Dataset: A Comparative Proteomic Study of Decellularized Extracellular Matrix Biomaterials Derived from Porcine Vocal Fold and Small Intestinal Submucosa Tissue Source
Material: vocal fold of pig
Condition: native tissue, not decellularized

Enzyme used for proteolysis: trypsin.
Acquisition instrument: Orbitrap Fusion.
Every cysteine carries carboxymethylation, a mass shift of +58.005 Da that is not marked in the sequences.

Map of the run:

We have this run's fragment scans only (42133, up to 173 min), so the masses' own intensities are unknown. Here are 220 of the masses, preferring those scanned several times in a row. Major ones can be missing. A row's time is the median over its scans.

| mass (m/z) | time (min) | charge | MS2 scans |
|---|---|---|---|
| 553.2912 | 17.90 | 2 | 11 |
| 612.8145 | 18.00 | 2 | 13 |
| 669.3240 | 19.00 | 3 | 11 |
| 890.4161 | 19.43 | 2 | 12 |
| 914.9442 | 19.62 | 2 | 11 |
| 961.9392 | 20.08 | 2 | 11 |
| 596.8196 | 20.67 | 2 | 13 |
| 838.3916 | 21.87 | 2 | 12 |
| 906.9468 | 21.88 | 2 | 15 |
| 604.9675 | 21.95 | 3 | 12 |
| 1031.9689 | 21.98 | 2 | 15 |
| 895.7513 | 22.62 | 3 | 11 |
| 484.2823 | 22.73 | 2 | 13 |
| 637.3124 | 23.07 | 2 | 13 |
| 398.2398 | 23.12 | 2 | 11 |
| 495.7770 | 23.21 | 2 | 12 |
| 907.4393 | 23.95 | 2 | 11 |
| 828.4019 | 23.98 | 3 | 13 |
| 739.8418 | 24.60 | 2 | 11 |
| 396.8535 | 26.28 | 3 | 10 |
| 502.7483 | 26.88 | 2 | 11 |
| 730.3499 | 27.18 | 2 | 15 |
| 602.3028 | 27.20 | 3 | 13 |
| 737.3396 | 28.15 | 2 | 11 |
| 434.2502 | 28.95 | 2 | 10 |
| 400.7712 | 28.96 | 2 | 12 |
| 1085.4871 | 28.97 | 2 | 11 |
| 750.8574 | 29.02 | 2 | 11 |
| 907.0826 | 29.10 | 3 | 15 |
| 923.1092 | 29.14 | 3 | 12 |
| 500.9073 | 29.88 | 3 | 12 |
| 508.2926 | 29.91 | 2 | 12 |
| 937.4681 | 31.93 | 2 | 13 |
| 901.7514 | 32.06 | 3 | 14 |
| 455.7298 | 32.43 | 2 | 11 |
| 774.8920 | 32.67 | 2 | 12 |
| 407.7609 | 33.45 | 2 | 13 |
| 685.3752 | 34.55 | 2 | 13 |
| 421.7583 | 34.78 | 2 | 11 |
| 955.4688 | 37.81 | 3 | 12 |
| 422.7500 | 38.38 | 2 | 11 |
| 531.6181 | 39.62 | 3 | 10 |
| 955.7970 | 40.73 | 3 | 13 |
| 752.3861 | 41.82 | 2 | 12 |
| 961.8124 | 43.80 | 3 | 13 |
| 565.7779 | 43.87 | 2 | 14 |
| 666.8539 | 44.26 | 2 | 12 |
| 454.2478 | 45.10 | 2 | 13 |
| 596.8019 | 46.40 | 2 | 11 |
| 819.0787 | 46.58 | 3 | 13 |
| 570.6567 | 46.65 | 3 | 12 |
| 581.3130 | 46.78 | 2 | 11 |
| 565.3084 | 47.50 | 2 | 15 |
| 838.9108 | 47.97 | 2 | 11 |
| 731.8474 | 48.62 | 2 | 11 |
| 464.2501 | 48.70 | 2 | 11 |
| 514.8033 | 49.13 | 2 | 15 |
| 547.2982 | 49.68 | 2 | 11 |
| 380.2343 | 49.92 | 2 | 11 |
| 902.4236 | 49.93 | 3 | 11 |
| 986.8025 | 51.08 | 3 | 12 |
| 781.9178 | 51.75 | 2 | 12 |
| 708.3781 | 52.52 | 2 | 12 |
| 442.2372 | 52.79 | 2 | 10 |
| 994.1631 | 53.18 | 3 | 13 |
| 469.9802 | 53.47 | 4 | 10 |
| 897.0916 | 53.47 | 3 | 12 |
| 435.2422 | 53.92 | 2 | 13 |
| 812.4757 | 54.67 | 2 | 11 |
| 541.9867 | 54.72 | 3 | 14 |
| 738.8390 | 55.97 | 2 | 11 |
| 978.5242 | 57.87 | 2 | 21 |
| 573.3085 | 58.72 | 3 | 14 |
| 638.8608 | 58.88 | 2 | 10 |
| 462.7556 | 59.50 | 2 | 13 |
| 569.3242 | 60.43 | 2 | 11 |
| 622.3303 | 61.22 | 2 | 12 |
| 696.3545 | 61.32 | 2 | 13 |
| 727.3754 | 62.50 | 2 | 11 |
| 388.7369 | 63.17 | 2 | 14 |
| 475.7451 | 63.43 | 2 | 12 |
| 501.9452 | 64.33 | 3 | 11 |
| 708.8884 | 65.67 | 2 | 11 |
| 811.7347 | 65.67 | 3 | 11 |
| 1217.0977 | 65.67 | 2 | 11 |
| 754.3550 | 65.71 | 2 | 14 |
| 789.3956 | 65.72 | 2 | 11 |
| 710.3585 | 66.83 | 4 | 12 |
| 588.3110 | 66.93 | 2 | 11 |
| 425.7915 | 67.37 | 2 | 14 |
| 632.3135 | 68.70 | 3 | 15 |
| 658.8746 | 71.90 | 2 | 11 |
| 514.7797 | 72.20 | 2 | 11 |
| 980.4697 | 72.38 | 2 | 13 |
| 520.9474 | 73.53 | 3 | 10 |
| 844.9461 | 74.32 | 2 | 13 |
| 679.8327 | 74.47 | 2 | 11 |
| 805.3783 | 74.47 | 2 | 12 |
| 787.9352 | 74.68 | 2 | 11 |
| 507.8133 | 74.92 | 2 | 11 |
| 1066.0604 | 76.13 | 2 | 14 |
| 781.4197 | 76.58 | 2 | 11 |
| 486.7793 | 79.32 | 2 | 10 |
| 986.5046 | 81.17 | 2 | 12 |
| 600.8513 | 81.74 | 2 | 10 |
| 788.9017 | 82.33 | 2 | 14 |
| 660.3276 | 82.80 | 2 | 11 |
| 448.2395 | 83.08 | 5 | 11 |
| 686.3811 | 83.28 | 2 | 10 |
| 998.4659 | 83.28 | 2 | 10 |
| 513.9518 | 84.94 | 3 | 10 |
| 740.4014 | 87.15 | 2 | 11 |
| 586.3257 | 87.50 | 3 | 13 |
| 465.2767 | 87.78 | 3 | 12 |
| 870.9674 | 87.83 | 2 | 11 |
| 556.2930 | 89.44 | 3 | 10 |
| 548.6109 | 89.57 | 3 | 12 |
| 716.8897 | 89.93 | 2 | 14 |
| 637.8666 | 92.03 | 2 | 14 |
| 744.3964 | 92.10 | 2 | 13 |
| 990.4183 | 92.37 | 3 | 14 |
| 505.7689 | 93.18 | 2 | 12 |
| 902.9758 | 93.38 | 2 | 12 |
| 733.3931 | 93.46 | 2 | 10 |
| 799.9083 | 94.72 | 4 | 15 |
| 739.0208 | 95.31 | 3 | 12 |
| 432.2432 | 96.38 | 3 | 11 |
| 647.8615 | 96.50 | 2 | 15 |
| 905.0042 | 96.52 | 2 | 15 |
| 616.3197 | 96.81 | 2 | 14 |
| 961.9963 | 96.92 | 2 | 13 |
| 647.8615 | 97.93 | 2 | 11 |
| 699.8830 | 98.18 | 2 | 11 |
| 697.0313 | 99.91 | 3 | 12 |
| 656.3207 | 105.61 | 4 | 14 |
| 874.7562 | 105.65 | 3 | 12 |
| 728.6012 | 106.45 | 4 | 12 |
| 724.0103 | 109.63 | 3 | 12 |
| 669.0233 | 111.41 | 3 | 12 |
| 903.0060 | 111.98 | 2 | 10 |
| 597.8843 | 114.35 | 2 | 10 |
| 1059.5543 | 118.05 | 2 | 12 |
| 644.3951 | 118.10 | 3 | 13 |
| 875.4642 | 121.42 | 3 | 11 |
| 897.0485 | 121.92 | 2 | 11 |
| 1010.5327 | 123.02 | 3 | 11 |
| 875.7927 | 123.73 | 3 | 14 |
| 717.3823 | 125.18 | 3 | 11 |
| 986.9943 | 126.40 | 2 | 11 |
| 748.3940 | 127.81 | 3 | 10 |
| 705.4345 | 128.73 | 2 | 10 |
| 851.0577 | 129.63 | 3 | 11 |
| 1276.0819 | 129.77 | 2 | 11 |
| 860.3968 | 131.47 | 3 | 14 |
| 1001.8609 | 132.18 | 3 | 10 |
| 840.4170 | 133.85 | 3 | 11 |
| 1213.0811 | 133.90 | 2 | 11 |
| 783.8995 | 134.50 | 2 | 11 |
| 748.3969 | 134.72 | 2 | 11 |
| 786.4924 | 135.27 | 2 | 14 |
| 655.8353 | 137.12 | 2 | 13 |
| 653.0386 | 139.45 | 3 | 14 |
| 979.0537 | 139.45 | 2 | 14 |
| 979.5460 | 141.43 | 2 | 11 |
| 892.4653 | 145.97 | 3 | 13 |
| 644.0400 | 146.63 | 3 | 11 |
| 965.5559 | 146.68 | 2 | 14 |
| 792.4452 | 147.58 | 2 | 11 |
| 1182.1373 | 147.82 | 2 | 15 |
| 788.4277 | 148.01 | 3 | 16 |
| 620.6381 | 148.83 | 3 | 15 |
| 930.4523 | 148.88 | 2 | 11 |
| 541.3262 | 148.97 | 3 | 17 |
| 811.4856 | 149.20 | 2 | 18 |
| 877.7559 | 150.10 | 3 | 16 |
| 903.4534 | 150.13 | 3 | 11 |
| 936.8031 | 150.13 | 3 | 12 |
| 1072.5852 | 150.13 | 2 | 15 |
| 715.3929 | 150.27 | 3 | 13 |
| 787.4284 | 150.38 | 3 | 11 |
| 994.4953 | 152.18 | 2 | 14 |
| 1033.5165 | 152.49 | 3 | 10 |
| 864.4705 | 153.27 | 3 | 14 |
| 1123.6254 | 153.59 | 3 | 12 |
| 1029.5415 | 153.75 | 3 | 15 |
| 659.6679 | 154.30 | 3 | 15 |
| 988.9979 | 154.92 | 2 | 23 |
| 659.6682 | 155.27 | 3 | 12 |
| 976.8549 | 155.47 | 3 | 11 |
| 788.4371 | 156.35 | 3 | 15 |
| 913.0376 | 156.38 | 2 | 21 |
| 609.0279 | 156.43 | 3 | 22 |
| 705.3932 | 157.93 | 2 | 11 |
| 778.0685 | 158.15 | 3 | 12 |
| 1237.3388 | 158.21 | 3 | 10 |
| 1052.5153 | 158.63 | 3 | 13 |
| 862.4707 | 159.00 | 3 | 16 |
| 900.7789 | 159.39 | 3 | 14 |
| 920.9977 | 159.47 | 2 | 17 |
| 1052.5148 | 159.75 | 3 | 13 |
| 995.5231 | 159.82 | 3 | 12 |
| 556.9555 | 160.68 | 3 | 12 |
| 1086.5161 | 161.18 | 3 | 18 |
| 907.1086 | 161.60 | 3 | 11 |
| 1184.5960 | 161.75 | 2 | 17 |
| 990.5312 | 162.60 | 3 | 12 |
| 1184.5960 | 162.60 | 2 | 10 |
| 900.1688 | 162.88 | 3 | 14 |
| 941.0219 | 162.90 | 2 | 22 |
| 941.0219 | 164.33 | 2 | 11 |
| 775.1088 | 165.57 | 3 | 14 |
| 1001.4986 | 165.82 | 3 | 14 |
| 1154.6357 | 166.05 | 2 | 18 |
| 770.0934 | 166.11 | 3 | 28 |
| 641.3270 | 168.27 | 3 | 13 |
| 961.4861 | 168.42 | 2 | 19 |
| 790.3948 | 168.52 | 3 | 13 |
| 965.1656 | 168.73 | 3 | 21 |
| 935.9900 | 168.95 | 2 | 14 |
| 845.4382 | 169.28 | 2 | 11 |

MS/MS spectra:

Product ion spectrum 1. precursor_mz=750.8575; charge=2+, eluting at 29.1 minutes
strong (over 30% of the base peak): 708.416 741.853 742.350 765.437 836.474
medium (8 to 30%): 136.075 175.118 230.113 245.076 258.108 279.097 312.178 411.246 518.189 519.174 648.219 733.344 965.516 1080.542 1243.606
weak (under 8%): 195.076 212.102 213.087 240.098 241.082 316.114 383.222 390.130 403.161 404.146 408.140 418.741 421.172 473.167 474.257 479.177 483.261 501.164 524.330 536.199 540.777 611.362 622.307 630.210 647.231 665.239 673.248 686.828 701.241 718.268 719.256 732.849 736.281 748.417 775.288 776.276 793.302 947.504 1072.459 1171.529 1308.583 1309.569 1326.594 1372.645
Putative peptide: QEYDEAGPSIVHR (high)
Peak assignments: 175.118 is y1 | 312.178 is y2 | 411.246 is y3 | 524.330 is y4 | 611.362 is y5 | 708.416 is y6 | 765.437 is y7 | 383.222 is y7++ | 836.474 is y8 | 418.741 is y8++ | 965.516 is y9 | 483.261 is y9++ | 1080.542 is y10 | 540.777 is y10++ | 1243.606 is y11 | 622.307 is y11++ | 1372.645 is y12 | 686.828 is y12++ | 258.108 is b2 | 421.172 is b3 | 536.199 is b4 | 665.239 is b5 | 736.281 is b6 | 793.302 is b7 | 1326.594 is b12 | 748.417 is y7-NH3 | 947.504 is y9-H2O | 474.257 is y9-H2O++ | 240.098 is b2-H2O | 241.082 is b2-NH3 | 403.161 is b3-H2O | 404.146 is b3-NH3 | 518.189 is b4-H2O | 519.174 is b4-NH3 | 647.231 is b5-H2O | 648.219 is b5-NH3 | 718.268 is b6-H2O | 719.256 is b6-NH3 | 775.288 is b7-H2O | 776.276 is b7-NH3 | 1072.459 is b10-H2O | 1171.529 is b11-H2O | 1308.583 is b12-H2O | 1309.569 is b12-NH3 | 230.113 is a2 | 741.853 is prec-H2O++ | 742.350 is prec-NH3++ | 245.076 is internal DE | 279.097 is internal YD | 316.114 is internal DEA | 390.130 is internal EYD-H2O | 408.140 is internal EYD | 479.177 is internal YDEA | 136.075 is immonium Y

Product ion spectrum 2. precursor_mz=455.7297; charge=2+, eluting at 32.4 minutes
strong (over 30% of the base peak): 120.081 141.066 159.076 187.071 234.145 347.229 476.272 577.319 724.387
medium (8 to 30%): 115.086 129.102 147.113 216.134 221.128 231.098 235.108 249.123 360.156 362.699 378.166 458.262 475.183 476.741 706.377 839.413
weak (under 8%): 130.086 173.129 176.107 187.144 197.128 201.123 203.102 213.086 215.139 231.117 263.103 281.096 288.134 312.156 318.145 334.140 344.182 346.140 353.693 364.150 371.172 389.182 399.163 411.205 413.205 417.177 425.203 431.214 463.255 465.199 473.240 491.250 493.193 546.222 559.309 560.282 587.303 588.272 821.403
Putative peptide: ADFTEISK (high)
Peak assignments: 147.113 is y1 | 234.145 is y2 | 347.229 is y3 | 476.272 is y4 | 577.319 is y5 | 724.387 is y6 | 362.699 is y6++ | 839.413 is y7 | 187.071 is b2 | 334.140 is b3 | 129.102 is y1-H2O | 130.086 is y1-NH3 | 216.134 is y2-H2O | 458.262 is y4-H2O | 559.309 is y5-H2O | 706.377 is y6-H2O | 353.693 is y6-H2O++ | 821.403 is y7-H2O | 411.205 is y7-H2O++ | 417.177 is b4-H2O | 546.222 is b5-H2O | 159.076 is a2 | 173.129 is internal IS-CO | 201.123 is internal IS | 203.102 is internal TE-CO | 213.086 is internal TE-H2O | 221.128 is internal FT-CO | 231.098 is internal TE | 235.108 is internal DF-CO | 249.123 is internal FT | 263.103 is internal DF | 344.182 is internal TEI | 346.140 is internal DFT-H2O | 360.156 is internal FTE-H2O | 364.150 is internal DFT | 378.166 is internal FTE | 431.214 is internal TEIS | 491.250 is internal FTEI | 493.193 is internal DFTE | 120.081 is immonium F

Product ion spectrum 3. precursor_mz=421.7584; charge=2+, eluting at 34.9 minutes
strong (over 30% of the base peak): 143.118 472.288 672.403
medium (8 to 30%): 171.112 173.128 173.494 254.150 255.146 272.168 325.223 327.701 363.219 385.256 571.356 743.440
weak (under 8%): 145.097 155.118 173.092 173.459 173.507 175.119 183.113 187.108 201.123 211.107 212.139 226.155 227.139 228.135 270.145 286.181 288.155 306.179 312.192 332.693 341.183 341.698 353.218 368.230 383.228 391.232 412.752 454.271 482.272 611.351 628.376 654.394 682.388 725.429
Putative peptide: VATVSLPR (high)
Peak assignments: 175.119 is y1 | 272.168 is y2 | 385.256 is y3 | 472.288 is y4 | 286.181 is y5++ | 672.403 is y6 | 743.440 is y7 | 171.112 is b2 | 255.146 is y2-NH3 | 368.230 is y3-NH3 | 228.135 is y4-NH3++ | 654.394 is y6-H2O | 327.701 is y6-H2O++ | 725.429 is y7-H2O | 363.219 is y7-H2O++ | 254.150 is b3-H2O | 353.218 is b4-H2O | 143.118 is a2 | 412.752 is prec-H2O++ | 145.097 is internal AT-CO | 173.092 is internal AT | 173.128 is internal TV-CO | 183.113 is internal TV-H2O | 187.108 is internal VS | 201.123 is internal TV | 270.145 is internal TVS-H2O | 288.155 is internal TVS

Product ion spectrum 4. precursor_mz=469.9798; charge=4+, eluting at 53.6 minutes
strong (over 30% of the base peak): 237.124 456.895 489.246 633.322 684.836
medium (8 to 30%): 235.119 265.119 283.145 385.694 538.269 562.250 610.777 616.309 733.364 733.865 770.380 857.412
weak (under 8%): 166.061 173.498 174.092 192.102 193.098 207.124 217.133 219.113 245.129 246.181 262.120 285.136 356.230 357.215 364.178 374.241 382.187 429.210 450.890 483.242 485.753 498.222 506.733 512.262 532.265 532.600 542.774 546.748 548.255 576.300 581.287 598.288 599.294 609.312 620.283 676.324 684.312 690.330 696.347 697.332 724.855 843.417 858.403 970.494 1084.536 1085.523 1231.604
Putative peptide: TYFPHFNLSHGSDQVK (high)
Peak assignments: 246.181 is y2 | 374.241 is y3 | 576.300 is y5 | 633.322 is y6 | 770.380 is y7 | 385.694 is y7++ | 857.412 is y8 | 429.210 is y8++ | 970.494 is y9 | 485.753 is y9++ | 1084.536 is y10 | 542.774 is y10++ | 1231.604 is y11 | 616.309 is y11++ | 684.836 is y12++ | 456.895 is y12+++ | 733.364 is y13++ | 489.246 is y13+++ | 538.269 is y14+++ | 265.119 is b2 | 356.230 is y3-H2O | 357.215 is y3-NH3 | 676.324 is y12-NH3++ | 724.855 is y13-NH3++ | 237.124 is a2 | 207.124 is internal PH-CO | 217.133 is internal FP-CO | 235.119 is internal PH | 245.129 is internal FP | 262.120 is internal FN | 285.136 is internal HF | 382.187 is internal FPH | 512.262 is internal HFNL | 609.312 is internal PHFNL | 696.347 is internal PHFNLS | 733.865 is y13++ iso1

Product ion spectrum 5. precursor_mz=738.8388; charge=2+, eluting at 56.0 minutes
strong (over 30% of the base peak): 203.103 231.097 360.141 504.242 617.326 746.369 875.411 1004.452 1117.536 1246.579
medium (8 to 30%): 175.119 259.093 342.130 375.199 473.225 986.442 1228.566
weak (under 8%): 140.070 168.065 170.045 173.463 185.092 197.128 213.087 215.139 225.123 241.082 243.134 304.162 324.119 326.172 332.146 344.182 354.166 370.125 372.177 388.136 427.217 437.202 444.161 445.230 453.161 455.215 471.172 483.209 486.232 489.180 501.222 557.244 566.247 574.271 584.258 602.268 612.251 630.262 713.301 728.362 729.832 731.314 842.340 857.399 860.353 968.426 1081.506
Putative peptide: TEELEEEIEAER (high)
Peak assignments: 175.119 is y1 | 304.162 is y2 | 375.199 is y3 | 504.242 is y4 | 617.326 is y5 | 746.369 is y6 | 875.411 is y7 | 1004.452 is y8 | 1117.536 is y9 | 1246.579 is y10 | 231.097 is b2 | 360.141 is b3 | 473.225 is b4 | 602.268 is b5 | 731.314 is b6 | 860.353 is b7 | 486.232 is y4-H2O | 728.362 is y6-H2O | 857.399 is y7-H2O | 986.442 is y8-H2O | 1228.566 is y10-H2O | 213.087 is b2-H2O | 342.130 is b3-H2O | 455.215 is b4-H2O | 584.258 is b5-H2O | 713.301 is b6-H2O | 842.340 is b7-H2O | 203.103 is a2 | 332.146 is a3 | 445.230 is a4 | 574.271 is a5 | 729.832 is prec-H2O++ | 215.139 is internal EL-CO | 225.123 is internal EL-H2O | 241.082 is internal EE-H2O | 243.134 is internal EL | 259.093 is internal EE | 354.166 is internal EEL-H2O | 370.125 is internal EEE-H2O | 372.177 is internal EEL | 388.136 is internal EEE | 501.222 is internal EELE

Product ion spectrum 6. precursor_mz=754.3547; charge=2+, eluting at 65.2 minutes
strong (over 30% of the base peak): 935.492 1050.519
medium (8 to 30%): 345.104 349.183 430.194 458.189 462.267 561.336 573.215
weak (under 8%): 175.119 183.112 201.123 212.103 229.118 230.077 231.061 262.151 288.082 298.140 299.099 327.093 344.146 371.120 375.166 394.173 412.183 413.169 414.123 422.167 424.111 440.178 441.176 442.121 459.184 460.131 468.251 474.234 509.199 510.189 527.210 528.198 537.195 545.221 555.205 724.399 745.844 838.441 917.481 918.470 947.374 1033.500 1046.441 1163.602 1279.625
Putative peptide: GGDDLDPNYVLSSR (high)
Peak assignments: 175.119 is y1 | 262.151 is y2 | 349.183 is y3 | 462.267 is y4 | 561.336 is y5 | 724.399 is y6 | 838.441 is y7 | 935.492 is y8 | 468.251 is y8++ | 1050.519 is y9 | 1163.602 is y10 | 230.077 is b3 | 345.104 is b4 | 458.189 is b5 | 573.215 is b6 | 947.374 is b9 | 1046.441 is b10 | 917.481 is y8-H2O | 918.470 is y8-NH3 | 1033.500 is y9-NH3 | 327.093 is b4-H2O | 440.178 is b5-H2O | 555.205 is b6-H2O | 430.194 is a5 | 545.221 is a6 | 745.844 is prec-NH3++ | 183.112 is internal LS-H2O | 201.123 is internal LS | 212.103 is internal PN | 229.118 is internal DL | 231.061 is internal DD | 288.082 is internal GDD | 344.146 is internal DDL | 375.166 is internal PNY | 474.234 is internal PNYV

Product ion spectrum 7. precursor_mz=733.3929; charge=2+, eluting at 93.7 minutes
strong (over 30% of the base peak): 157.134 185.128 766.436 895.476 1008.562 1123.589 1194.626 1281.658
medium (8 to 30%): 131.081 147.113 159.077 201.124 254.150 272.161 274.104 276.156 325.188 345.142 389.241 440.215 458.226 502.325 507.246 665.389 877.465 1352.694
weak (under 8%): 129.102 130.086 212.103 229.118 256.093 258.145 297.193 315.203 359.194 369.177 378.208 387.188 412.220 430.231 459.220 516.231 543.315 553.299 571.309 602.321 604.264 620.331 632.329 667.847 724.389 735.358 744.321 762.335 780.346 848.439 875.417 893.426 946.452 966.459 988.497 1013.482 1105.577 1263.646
Putative peptide: LASADIETYLLEK (high)
Peak assignments: 147.113 is y1 | 276.156 is y2 | 389.241 is y3 | 502.325 is y4 | 665.389 is y5 | 766.436 is y6 | 895.476 is y7 | 1008.562 is y8 | 1123.589 is y9 | 1194.626 is y10 | 1281.658 is y11 | 1352.694 is y12 | 185.128 is b2 | 272.161 is b3 | 458.226 is b5 | 571.309 is b6 | 129.102 is y1-H2O | 130.086 is y1-NH3 | 258.145 is y2-H2O | 877.465 is y7-H2O | 1105.577 is y9-H2O | 1263.646 is y11-H2O | 632.329 is y11-H2O++ | 667.847 is y12-H2O++ | 254.150 is b3-H2O | 325.188 is b4-H2O | 440.215 is b5-H2O | 553.299 is b6-H2O | 946.452 is b9-H2O | 157.134 is a2 | 430.231 is a5 | 543.315 is a6 | 724.389 is prec-H2O++ | 131.081 is internal AS-CO | 159.077 is internal AS | 201.124 is internal DI-CO | 229.118 is internal DI | 256.093 is internal SAD-H2O | 274.104 is internal SAD | 345.142 is internal ASAD | 387.188 is internal SADI | 507.246 is internal IETY

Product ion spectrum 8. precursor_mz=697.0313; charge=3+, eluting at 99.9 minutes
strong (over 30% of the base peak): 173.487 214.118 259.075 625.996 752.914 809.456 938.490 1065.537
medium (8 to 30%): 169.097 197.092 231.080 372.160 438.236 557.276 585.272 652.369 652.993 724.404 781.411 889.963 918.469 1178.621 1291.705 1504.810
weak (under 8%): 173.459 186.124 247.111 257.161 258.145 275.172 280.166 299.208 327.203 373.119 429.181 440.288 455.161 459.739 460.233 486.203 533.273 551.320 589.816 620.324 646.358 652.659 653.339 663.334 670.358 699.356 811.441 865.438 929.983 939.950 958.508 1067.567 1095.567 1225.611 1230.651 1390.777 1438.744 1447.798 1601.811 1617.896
Putative peptide: VNPCIGGVILFHETLYQK (high)
Peak assignments: 275.172 is y2 | 438.236 is y3 | 551.320 is y4 | 652.369 is y5 | 781.411 is y6 | 918.469 is y7 | 459.739 is y7++ | 1065.537 is y8 | 533.273 is y8++ | 1178.621 is y9 | 589.816 is y9++ | 1291.705 is y10 | 646.358 is y10++ | 1390.777 is y11 | 1447.798 is y12 | 724.404 is y12++ | 1504.810 is y13 | 752.914 is y13++ | 1617.896 is y14 | 809.456 is y14++ | 889.963 is y15++ | 938.490 is y16++ | 625.996 is y16+++ | 214.118 is b2 | 585.272 is b5 | 257.161 is y2-H2O | 258.145 is y2-NH3 | 929.983 is y16-NH3++ | 197.092 is b2-NH3 | 455.161 is b4-NH3 | 186.124 is a2 | 557.276 is a5 | 231.080 is internal PC-CO | 259.075 is internal PC | 327.203 is internal IGGV | 372.160 is internal PCI | 373.119 is internal NPC | 429.181 is internal PCIG | 486.203 is internal NPCI

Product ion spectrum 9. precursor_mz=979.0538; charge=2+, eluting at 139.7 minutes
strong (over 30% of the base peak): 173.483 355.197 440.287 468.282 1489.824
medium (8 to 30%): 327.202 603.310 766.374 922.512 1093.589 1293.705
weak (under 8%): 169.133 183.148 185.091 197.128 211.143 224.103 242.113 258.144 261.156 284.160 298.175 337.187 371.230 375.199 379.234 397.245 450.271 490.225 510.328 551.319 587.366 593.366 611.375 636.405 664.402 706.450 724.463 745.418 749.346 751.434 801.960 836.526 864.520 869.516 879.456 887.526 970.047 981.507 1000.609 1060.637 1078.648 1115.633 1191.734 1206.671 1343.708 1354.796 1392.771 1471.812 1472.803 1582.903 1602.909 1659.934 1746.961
Putative peptide: LPSGLPVSLLTLYLDNNK (high)
Peak assignments: 261.156 is y2 | 375.199 is y3 | 490.225 is y4 | 603.310 is y5 | 766.374 is y6 | 879.456 is y7 | 1093.589 is y9 | 1206.671 is y10 | 1293.705 is y11 | 1392.771 is y12 | 1489.824 is y13 | 745.418 is y13++ | 1602.909 is y14 | 801.960 is y14++ | 1659.934 is y15 | 1746.961 is y16 | 922.512 is y17++ | 211.143 is b2 | 298.175 is b3 | 355.197 is b4 | 468.282 is b5 | 664.402 is b7 | 751.434 is b8 | 864.520 is b9 | 1078.648 is b11 | 1191.734 is b12 | 1354.796 is b13 | 1582.903 is b15 | 749.346 is y6-NH3 | 1471.812 is y13-H2O | 1472.803 is y13-NH3 | 337.187 is b4-H2O | 450.271 is b5-H2O | 1060.637 is b11-H2O | 183.148 is a2 | 327.202 is a4 | 440.287 is a5 | 636.405 is a7 | 836.526 is a9 | 970.047 is prec-H2O++ | 169.133 is internal PV-CO | 185.091 is internal PS | 197.128 is internal PV | 224.103 is internal PSG-H2O | 242.113 is internal PSG | 258.144 is internal SGL | 284.160 is internal PVS | 397.245 is internal LPVS | 510.328 is internal PVSLL | 551.319 is internal PSGLPV | 611.375 is internal PVSLLT

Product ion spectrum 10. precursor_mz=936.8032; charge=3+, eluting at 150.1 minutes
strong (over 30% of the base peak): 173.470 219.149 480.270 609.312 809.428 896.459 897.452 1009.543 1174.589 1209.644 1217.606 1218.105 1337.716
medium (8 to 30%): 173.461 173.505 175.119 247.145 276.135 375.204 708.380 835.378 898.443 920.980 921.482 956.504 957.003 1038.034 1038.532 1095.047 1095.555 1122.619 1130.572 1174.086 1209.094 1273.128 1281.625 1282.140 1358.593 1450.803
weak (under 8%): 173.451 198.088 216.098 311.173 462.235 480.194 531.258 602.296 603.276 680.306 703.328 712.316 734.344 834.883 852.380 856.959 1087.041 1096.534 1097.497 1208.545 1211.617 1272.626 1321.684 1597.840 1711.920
Putative peptide: VFQSSANYAENFIQSIISTVEPAHR (high)
Peak assignments: 175.119 is y1 | 480.270 is y4 | 609.312 is y5 | 708.380 is y6 | 809.428 is y7 | 896.459 is y8 | 1009.543 is y9 | 1122.619 is y10 | 1209.644 is y11 | 1337.716 is y12 | 1450.803 is y13 | 1711.920 is y15 | 920.980 is y16++ | 956.504 is y17++ | 1038.034 is y18++ | 1095.047 is y19++ | 1130.572 is y20++ | 1174.086 is y21++ | 1217.606 is y22++ | 1281.625 is y23++ | 247.145 is b2 | 375.204 is b3 | 462.235 is b4 | 734.344 is b7 | 1097.497 is b10 | 1358.593 is b12 | 1209.094 is y22-NH3++ | 1272.626 is y23-H2O++ | 1273.128 is y23-NH3++ | 531.258 is b5-H2O | 602.296 is b6-H2O | 603.276 is b6-NH3 | 219.149 is a2 | 198.088 is internal QS-H2O | 216.098 is internal QS | 276.135 is internal FQ | 921.482 is y16++ iso1 | 957.003 is y17++ iso1 | 1038.532 is y18++ iso1 | 1095.555 is y19++ iso1 | 1174.589 is y21++ iso1 | 1218.105 is y22++ iso1

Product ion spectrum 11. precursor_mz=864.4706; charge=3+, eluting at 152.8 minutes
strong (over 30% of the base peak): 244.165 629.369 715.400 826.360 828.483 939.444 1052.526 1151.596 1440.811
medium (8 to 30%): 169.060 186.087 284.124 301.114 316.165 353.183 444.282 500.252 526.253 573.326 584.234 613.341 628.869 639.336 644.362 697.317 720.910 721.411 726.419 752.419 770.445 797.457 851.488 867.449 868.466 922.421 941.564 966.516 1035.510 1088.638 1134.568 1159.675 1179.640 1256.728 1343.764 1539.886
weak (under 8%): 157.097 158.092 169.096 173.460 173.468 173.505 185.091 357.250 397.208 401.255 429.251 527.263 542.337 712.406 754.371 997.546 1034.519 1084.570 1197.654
Putative peptide: NADPGELELIVPSPAFILAAESLPK (high)
Peak assignments: 244.165 is y2 | 357.250 is y3 | 444.282 is y4 | 573.326 is y5 | 644.362 is y6 | 715.400 is y7 | 828.483 is y8 | 941.564 is y9 | 1088.638 is y10 | 1159.675 is y11 | 1256.728 is y12 | 628.869 is y12++ | 1343.764 is y13 | 1440.811 is y14 | 720.910 is y14++ | 1539.886 is y15 | 770.445 is y15++ | 186.087 is b2 | 301.114 is b3 | 584.234 is b6 | 697.317 is b7 | 826.360 is b8 | 939.444 is b9 | 1052.526 is b10 | 1151.596 is b11 | 169.060 is b2-NH3 | 922.421 is b9-NH3 | 1034.519 is b10-H2O | 1035.510 is b10-NH3 | 1134.568 is b11-NH3 | 158.092 is a2 | 157.097 is internal PS-CO | 169.096 is internal PA | 185.091 is internal PS | 284.124 is internal ADP | 316.165 is internal PAF | 353.183 is internal PSPA | 397.208 is internal PGEL | 429.251 is internal PAFI | 500.252 is internal PSPAF | 526.253 is internal PGELE | 542.337 is internal PAFIL | 639.336 is internal PGELEL | 629.369 is y12++ iso1 | 721.411 is y14++ iso1

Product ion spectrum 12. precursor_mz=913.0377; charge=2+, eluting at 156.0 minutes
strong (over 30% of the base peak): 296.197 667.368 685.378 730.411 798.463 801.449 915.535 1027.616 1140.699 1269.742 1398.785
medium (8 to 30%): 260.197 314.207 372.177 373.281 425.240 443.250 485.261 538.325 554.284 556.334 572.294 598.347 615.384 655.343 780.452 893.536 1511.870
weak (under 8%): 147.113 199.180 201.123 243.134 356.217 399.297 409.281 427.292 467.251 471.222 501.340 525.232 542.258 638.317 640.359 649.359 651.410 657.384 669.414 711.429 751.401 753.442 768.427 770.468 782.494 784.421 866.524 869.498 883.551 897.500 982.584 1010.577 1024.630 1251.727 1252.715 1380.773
Putative peptide: LSLLEELILADNQLLK (high)
Peak assignments: 147.113 is y1 | 260.197 is y2 | 373.281 is y3 | 501.340 is y4 | 615.384 is y5 | 730.411 is y6 | 801.449 is y7 | 1027.616 is y9 | 1140.699 is y10 | 1269.742 is y11 | 1398.785 is y12 | 1511.870 is y13 | 201.123 is b2 | 314.207 is b3 | 427.292 is b4 | 556.334 is b5 | 685.378 is b6 | 798.463 is b7 | 1024.630 is b9 | 784.421 is y7-NH3 | 897.500 is y8-NH3 | 1251.727 is y11-H2O | 1252.715 is y11-NH3 | 1380.773 is y12-H2O | 296.197 is b3-H2O | 409.281 is b4-H2O | 538.325 is b5-H2O | 667.368 is b6-H2O | 780.452 is b7-H2O | 893.536 is b8-H2O | 399.297 is a4 | 657.384 is a6 | 770.468 is a7 | 243.134 is internal LE | 356.217 is internal LLE | 372.177 is internal LEE | 443.250 is internal SLLE | 471.222 is internal DNQL | 485.261 is internal LLEE

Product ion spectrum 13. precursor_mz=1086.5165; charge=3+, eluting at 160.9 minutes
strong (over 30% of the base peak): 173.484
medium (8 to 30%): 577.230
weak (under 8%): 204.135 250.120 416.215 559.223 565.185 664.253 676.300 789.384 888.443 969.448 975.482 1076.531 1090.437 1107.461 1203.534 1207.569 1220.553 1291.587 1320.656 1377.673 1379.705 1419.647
Putative peptide: NYDGDVQSDILAQGFGSLGLMTSVLVCPDGK (high)
Peak assignments: 204.135 is y2 | 416.215 is y4 | 577.230 is y5 | 676.300 is y6 | 789.384 is y7 | 888.443 is y8 | 975.482 is y9 | 1076.531 is y10 | 1207.569 is y11 | 1320.656 is y12 | 1377.673 is y13 | 565.185 is b5 | 664.253 is b6 | 1107.461 is b10 | 1220.553 is b11 | 1291.587 is b12 | 1419.647 is b13 | 559.223 is y5-H2O | 1090.437 is b10-NH3 | 1203.534 is b11-NH3 | 250.120 is a2

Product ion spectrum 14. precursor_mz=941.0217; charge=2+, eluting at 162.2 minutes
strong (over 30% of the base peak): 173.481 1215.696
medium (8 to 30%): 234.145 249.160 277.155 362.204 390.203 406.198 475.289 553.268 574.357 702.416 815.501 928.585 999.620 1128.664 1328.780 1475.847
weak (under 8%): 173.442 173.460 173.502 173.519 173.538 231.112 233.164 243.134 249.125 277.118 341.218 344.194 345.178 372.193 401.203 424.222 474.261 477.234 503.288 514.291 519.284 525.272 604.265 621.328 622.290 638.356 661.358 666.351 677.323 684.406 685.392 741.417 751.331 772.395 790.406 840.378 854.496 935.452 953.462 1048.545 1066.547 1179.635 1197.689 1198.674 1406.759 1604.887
Putative peptide: YLEFISEAIIQVLQSK (high)
Peak assignments: 234.145 is y2 | 362.204 is y3 | 475.289 is y4 | 574.357 is y5 | 702.416 is y6 | 815.501 is y7 | 928.585 is y8 | 999.620 is y9 | 1128.664 is y10 | 1215.696 is y11 | 1328.780 is y12 | 1475.847 is y13 | 1604.887 is y14 | 277.155 is b2 | 406.198 is b3 | 553.268 is b4 | 666.351 is b5 | 953.462 is b8 | 1066.547 is b9 | 1179.635 is b10 | 1406.759 is b12 | 344.194 is y3-H2O | 345.178 is y3-NH3 | 684.406 is y6-H2O | 685.392 is y6-NH3 | 1197.689 is y11-H2O | 1198.674 is y11-NH3 | 935.452 is b8-H2O | 1048.545 is b9-H2O | 249.160 is a2 | 525.272 is a4 | 638.356 is a5 | 243.134 is internal LE | 249.125 is internal EF-CO | 277.118 is internal EF | 341.218 is internal IQV | 372.193 is internal LEF-H2O | 390.203 is internal LEF | 401.203 is internal ISEA | 477.234 is internal EFIS | 503.288 is internal LEFI

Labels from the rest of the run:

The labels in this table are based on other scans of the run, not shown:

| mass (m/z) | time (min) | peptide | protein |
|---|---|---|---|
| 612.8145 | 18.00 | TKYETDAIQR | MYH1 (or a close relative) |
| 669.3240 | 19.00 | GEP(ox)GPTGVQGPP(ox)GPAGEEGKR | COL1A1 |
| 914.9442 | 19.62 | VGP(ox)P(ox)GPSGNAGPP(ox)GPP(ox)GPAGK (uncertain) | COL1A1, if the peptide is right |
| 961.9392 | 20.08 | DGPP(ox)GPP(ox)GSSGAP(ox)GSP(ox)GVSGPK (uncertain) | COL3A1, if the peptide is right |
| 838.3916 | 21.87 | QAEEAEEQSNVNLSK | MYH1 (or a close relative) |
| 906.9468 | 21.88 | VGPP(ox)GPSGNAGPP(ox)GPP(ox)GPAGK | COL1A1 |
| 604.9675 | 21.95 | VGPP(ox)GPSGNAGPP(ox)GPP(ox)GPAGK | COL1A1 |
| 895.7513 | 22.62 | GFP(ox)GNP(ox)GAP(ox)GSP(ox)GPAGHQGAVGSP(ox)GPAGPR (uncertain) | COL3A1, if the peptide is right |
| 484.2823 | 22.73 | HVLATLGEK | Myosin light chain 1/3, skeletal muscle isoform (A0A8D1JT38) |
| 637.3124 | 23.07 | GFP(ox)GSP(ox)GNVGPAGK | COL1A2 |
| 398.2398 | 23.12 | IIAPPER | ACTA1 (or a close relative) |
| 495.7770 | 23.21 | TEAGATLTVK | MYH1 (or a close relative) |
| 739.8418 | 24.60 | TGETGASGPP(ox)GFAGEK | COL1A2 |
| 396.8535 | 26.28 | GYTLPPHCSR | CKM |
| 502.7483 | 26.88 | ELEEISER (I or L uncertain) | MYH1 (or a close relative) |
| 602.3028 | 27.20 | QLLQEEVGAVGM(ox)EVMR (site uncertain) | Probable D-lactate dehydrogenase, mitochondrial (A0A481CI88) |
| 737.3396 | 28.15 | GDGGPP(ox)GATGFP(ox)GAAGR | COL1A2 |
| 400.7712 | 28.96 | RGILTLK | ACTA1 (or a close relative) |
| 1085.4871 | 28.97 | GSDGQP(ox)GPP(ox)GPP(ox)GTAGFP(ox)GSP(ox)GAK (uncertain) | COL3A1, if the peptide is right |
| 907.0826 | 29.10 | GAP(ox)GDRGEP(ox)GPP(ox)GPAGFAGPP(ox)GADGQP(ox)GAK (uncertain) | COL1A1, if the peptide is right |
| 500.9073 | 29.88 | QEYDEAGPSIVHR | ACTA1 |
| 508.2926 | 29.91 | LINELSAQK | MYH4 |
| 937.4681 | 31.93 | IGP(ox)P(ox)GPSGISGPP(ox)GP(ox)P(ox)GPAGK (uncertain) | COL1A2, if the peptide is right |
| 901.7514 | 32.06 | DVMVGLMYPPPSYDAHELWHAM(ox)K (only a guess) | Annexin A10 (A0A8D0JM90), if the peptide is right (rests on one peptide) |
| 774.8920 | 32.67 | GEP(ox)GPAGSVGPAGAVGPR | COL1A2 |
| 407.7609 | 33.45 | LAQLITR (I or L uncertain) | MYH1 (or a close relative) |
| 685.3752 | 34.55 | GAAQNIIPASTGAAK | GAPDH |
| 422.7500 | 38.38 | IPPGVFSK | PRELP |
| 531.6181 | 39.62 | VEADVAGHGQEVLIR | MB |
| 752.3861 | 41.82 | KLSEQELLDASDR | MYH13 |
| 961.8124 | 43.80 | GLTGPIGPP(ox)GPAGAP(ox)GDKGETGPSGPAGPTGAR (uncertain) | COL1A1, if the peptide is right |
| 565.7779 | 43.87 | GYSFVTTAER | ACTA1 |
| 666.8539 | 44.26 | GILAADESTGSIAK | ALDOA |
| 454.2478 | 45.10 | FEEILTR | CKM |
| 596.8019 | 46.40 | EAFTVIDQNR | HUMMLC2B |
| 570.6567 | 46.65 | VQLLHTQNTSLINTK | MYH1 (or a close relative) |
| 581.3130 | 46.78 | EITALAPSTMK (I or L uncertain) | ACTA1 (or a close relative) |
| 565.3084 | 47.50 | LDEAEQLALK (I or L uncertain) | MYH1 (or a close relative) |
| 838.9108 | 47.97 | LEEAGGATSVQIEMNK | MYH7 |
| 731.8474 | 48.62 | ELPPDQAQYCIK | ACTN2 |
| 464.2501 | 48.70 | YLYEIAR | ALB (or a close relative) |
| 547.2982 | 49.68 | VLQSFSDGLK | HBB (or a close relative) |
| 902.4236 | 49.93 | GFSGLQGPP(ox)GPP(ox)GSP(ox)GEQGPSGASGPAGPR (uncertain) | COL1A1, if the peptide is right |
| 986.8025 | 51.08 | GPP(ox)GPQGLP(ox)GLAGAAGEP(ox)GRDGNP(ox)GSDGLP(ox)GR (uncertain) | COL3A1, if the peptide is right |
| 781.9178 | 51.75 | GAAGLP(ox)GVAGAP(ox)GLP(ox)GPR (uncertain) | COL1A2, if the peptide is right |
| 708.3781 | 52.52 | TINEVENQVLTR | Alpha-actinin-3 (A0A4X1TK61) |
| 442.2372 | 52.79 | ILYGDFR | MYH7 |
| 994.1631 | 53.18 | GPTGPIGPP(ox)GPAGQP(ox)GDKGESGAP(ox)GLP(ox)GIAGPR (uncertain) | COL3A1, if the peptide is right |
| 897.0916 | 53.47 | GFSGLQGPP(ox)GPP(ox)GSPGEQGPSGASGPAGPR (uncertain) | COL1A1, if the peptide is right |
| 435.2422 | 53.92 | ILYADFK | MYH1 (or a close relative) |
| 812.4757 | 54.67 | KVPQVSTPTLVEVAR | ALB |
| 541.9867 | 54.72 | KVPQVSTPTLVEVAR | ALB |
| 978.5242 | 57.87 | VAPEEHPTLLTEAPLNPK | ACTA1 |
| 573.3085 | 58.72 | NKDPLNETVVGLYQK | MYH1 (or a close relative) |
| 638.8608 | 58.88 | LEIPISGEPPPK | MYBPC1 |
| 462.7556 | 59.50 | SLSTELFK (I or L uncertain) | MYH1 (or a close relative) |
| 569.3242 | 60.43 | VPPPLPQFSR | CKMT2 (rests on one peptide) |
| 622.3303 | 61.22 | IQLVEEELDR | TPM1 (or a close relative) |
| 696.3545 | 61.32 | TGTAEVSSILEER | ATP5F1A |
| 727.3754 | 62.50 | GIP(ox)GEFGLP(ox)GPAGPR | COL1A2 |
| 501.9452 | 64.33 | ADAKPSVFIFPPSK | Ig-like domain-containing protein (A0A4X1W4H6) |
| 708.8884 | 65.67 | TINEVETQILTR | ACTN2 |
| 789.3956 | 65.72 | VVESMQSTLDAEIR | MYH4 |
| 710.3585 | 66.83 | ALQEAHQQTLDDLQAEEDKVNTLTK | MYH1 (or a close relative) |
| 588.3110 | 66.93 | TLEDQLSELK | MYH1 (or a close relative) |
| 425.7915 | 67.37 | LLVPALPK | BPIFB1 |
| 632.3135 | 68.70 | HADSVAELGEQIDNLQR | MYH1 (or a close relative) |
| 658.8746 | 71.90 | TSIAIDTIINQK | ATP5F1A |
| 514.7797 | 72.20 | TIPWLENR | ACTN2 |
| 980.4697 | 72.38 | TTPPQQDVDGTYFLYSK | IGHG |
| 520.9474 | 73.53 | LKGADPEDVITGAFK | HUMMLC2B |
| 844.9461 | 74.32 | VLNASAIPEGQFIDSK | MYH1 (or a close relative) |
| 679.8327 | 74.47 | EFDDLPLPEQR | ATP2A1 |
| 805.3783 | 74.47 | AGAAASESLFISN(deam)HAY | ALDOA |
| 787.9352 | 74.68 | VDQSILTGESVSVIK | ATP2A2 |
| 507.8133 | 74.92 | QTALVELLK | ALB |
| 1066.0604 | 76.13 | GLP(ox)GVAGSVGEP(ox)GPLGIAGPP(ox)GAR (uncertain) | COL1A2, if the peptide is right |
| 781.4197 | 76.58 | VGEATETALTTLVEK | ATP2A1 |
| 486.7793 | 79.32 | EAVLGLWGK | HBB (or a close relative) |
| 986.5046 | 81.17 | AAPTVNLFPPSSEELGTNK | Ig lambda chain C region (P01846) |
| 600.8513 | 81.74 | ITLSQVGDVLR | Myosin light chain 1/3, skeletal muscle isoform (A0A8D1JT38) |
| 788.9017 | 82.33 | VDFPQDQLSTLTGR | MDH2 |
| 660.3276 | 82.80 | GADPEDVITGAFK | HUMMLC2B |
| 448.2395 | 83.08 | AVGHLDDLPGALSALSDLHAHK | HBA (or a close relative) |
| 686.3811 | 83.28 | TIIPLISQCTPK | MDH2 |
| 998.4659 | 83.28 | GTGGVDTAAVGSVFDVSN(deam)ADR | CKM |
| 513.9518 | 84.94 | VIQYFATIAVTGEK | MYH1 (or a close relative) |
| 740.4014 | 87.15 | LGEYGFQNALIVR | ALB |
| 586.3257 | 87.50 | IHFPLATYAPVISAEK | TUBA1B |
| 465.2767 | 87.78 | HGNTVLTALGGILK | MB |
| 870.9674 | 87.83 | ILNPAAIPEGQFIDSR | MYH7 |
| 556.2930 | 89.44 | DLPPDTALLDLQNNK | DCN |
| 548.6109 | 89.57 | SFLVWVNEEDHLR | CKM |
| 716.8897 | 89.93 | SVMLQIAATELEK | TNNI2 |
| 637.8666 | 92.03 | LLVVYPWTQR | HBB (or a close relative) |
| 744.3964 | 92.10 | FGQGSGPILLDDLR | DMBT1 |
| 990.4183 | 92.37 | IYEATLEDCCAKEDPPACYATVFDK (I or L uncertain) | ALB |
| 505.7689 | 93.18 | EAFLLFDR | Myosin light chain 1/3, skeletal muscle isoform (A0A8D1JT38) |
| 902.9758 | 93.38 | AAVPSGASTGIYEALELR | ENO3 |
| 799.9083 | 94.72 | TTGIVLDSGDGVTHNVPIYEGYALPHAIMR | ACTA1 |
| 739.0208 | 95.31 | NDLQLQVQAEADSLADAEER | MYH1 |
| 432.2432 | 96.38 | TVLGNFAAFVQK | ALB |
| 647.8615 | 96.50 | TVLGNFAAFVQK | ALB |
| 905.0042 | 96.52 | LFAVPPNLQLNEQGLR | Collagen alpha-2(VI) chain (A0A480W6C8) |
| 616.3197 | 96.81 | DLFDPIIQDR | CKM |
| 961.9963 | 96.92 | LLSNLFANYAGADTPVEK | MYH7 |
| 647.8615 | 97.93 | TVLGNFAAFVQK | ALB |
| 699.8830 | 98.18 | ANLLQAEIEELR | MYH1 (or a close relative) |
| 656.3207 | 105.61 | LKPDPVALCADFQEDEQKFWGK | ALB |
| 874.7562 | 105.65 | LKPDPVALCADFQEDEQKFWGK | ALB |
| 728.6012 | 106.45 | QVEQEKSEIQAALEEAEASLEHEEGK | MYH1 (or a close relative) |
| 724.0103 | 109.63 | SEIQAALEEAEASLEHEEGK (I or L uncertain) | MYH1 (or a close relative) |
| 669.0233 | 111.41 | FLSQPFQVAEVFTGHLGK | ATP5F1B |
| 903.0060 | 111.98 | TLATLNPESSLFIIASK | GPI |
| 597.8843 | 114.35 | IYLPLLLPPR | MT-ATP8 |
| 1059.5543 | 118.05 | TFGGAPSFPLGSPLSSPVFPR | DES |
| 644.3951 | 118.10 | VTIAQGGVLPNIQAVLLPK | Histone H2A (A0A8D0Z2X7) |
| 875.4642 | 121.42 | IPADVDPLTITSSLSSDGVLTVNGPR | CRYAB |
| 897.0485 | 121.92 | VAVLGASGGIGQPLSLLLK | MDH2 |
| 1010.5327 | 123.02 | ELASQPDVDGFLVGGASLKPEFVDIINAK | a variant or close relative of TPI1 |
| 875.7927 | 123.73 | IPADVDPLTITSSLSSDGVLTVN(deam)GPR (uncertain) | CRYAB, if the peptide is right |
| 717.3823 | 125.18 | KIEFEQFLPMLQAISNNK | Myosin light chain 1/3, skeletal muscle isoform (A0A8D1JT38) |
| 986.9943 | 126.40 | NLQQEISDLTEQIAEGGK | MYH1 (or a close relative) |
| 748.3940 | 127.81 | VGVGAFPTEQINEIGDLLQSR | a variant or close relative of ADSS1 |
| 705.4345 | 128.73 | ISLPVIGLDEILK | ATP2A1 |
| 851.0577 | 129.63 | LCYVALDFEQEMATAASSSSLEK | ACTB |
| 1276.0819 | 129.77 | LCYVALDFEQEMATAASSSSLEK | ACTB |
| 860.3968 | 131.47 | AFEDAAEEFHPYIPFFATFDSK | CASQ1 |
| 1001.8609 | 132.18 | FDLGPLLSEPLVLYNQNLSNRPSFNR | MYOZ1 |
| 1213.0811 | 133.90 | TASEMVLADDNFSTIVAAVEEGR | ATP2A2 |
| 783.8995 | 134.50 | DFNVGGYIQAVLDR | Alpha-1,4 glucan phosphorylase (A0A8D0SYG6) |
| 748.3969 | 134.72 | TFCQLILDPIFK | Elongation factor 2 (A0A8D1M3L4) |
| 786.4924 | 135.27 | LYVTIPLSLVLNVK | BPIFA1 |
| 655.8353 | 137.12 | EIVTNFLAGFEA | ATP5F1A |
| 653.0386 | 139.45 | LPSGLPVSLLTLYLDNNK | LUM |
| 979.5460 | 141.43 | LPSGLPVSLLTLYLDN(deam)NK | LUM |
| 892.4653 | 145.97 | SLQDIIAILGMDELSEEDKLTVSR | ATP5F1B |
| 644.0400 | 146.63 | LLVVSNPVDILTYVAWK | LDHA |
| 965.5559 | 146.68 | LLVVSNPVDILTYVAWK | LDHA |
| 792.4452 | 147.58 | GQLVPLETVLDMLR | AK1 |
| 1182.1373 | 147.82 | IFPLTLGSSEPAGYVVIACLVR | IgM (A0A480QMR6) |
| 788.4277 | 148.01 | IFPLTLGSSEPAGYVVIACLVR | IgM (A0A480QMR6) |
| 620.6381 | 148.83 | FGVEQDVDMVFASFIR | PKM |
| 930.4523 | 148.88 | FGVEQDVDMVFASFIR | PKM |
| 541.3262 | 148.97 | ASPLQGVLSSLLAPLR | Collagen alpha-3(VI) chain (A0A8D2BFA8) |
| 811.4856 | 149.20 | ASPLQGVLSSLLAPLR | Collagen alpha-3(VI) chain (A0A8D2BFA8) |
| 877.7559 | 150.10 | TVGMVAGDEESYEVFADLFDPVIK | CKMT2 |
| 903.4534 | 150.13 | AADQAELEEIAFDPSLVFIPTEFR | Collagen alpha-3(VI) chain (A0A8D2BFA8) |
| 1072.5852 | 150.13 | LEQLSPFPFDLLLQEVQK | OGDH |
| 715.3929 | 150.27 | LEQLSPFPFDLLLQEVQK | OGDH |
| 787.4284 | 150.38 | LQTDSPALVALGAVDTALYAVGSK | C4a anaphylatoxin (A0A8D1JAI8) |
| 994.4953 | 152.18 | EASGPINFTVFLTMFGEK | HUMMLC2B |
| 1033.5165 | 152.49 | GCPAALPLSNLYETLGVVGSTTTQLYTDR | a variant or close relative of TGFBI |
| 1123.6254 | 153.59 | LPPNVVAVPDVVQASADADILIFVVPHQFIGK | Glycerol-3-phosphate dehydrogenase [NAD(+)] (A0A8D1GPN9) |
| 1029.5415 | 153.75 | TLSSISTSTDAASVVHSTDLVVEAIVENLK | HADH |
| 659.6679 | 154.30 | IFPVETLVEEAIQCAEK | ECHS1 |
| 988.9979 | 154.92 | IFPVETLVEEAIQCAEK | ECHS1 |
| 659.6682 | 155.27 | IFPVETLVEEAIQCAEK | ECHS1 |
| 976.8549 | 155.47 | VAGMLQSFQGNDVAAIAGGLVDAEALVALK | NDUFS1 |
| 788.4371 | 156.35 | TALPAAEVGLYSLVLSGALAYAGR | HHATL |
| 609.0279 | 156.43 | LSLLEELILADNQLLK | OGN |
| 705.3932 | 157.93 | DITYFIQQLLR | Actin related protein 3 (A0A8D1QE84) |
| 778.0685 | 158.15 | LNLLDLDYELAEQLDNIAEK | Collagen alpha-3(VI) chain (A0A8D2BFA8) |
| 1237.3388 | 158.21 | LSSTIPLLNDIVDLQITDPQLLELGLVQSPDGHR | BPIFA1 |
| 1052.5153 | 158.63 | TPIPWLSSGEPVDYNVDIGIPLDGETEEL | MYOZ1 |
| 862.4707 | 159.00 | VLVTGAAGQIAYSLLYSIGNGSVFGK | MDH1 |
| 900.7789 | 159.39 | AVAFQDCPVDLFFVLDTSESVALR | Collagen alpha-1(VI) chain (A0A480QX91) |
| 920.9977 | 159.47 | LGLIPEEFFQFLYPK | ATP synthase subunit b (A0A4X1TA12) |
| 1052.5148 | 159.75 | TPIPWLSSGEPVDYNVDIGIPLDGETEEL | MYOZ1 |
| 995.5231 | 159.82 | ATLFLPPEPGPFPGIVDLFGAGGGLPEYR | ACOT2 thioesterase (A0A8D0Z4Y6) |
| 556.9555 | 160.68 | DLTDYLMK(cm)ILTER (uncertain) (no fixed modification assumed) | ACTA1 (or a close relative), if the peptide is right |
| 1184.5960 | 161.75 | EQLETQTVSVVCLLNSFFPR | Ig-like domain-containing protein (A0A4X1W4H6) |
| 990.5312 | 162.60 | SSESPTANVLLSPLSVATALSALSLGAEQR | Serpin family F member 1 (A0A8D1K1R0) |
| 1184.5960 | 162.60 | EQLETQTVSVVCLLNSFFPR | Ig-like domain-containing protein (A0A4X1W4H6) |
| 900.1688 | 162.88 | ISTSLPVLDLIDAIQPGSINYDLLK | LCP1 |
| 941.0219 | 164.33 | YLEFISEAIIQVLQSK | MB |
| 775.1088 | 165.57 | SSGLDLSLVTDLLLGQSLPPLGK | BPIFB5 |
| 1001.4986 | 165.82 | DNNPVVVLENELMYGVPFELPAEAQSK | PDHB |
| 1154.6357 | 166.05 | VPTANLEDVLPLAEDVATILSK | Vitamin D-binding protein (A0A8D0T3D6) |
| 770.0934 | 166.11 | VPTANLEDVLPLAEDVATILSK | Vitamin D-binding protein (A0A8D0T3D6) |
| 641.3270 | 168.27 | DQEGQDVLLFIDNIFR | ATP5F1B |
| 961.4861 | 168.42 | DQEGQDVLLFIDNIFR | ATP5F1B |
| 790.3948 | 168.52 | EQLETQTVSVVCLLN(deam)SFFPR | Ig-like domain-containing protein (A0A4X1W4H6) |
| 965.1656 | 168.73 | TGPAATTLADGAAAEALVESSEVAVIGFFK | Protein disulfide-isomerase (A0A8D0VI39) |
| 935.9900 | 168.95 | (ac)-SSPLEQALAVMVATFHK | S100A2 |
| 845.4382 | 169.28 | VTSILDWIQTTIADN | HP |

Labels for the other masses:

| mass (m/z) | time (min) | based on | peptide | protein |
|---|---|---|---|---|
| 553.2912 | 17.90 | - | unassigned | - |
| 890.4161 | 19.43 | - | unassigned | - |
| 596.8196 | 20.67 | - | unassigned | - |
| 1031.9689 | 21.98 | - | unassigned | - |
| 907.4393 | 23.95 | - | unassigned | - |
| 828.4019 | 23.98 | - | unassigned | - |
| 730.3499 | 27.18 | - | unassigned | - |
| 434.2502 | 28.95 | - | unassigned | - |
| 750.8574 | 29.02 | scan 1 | QEYDEAGPSIVHR | ACTA1 |
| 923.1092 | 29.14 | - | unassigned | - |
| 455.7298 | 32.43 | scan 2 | ADFTEISK | ALB |
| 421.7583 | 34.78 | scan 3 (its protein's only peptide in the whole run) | VATVSLPR | Trypsin (P00761) (rests on one peptide) |
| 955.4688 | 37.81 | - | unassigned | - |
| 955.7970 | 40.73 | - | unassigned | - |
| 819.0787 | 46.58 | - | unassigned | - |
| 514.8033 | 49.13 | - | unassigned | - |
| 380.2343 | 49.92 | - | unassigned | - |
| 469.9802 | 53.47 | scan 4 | TYFPHFNLSHGSDQVK | HBA (or a close relative) |
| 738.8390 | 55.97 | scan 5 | TEELEEEIEAER | MYH4 |
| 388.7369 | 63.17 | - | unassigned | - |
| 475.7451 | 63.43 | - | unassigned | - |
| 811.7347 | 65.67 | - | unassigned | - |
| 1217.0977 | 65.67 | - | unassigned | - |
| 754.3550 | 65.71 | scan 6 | GGDDLDPNYVLSSR | CKM (or a close relative) |
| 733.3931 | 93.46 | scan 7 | LASADIETYLLEK | MYH1 (or a close relative) |
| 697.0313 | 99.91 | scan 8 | VNPCIGGVILFHETLYQK | ALDOA |
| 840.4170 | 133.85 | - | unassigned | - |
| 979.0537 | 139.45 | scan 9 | LPSGLPVSLLTLYLDNNK | LUM |
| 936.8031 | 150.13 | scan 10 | VFQSSANYAENFIQSIISTVEPAHR | Phosphoglucomutase-1 (A0A480K2R3) |
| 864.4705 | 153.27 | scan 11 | NADPGELELIVPSPAFILAAESLPK | Collagen alpha-3(VI) chain (A0A8D2BFA8) |
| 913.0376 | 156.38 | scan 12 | LSLLEELILADNQLLK | OGN |
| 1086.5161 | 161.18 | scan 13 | NYDGDVQSDILAQGFGSLGLMTSVLVCPDGK | IDH2 |
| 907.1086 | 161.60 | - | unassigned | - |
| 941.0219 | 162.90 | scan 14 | YLEFISEAIIQVLQSK | MB |

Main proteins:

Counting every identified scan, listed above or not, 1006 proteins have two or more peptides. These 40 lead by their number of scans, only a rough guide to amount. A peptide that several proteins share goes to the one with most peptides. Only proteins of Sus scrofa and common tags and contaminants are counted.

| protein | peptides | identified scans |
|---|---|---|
| Myosin-1 (MYH1, Q9TV61) | 232 | 2350 |
| Actin, alpha skeletal muscle (ACTA1, P68137) | 37 | 1342 |
| Albumin (ALB, P08835) | 60 | 1190 |
| Myosin-7 (MYH7, P79293) | 124 | 837 |
| Titin (A0A480SN35) | 387 | 708 |
| Nebulin isoform 3 (A0A481BBQ7) | 244 | 582 |
| F-actin cross-linking protein (ACTN2, F1RHL9) | 68 | 510 |
| Collagen alpha-3(VI) chain (A0A8D2BFA8) | 95 | 490 |
| Collagen type I alpha 1 chain (COL1A1, A0A8D1NJM6) | 34 | 422 |
| Creatine kinase M-type (CKM, Q5XLD3) | 30 | 410 |
| BPI fold containing family B member 1 (BPIFB1, A0A8D1KXC5) | 24 | 398 |
| Beta-enolase (ENO3, Q1KYT0) | 33 | 392 |
| Fructose-bisphosphate aldolase (ALDOA, A0A8D1HN75) | 30 | 339 |
| Myosin-4 (MYH4, Q9TV62) | 44 | 334 |
| Calcium-transporting ATPase (ATP2A1, A0A8D1AY45) | 40 | 313 |
| Collagen type I alpha 2 chain (COL1A2, A0A8W4FM91) | 36 | 309 |
| Collagen type III alpha 1 chain (COL3A1, A0A8D2BLC3) | 37 | 302 |
| HUMMLC2B (HUMMLC2B, A1XQT5) | 22 | 287 |
| Filamin-C isoform b (A0A480U5F8) | 94 | 273 |
| Serotransferrin (TF, P09571) | 53 | 267 |
| Sarcoplasmic/endoplasmic reticulum calcium ATPase 2 (ATP2A2, P11607) | 45 | 266 |
| ATP synthase subunit beta (ATP5F1B, K7GLT8) | 28 | 266 |
| Myosin-13 (MYH13, A0A8D1LN01) | 67 | 265 |
| Alpha-1,4 glucan phosphorylase (A0A8D0SYG6) | 63 | 263 |
| Myosin-binding protein C, slow-type (MYBPC1, A0A4X1T308) | 64 | 260 |
| ATP synthase F(1) complex subunit alpha, mitochondrial (ATP5F1A, P80021) | 30 | 237 |
| Myoglobin (MB, P02189) | 11 | 237 |
| Glyceraldehyde-3-phosphate dehydrogenase (GAPDH, P00355) | 20 | 218 |
| Myosin-2 (MYH2, Q9TV63) | 37 | 214 |
| Alpha-actinin-3 (A0A4X1TK61) | 41 | 212 |
| Hemoglobin subunit beta (HBB, P02067) | 16 | 212 |
| Plectin (A0A480IPA8) | 109 | 200 |
| Multifunctional fusion protein (PKM, A0A8D0Y5R0) | 32 | 199 |
| Myosin light chain 1/3, skeletal muscle isoform (A0A8D1JT38) | 19 | 196 |
| Tropomyosin alpha-1 chain (TPM1, P42639) | 32 | 185 |
| Desmin (DES, P02540) | 31 | 165 |
| Ig-like domain-containing protein (A0A4X1W4H6) | 9 | 163 |
| Vimentin (VIM, P02543) | 34 | 158 |
| Mimecan (OGN, A0A8D0X3E2) | 15 | 155 |
| Collagen alpha-1(XIV) chain (A0A480NIR7) | 50 | 154 |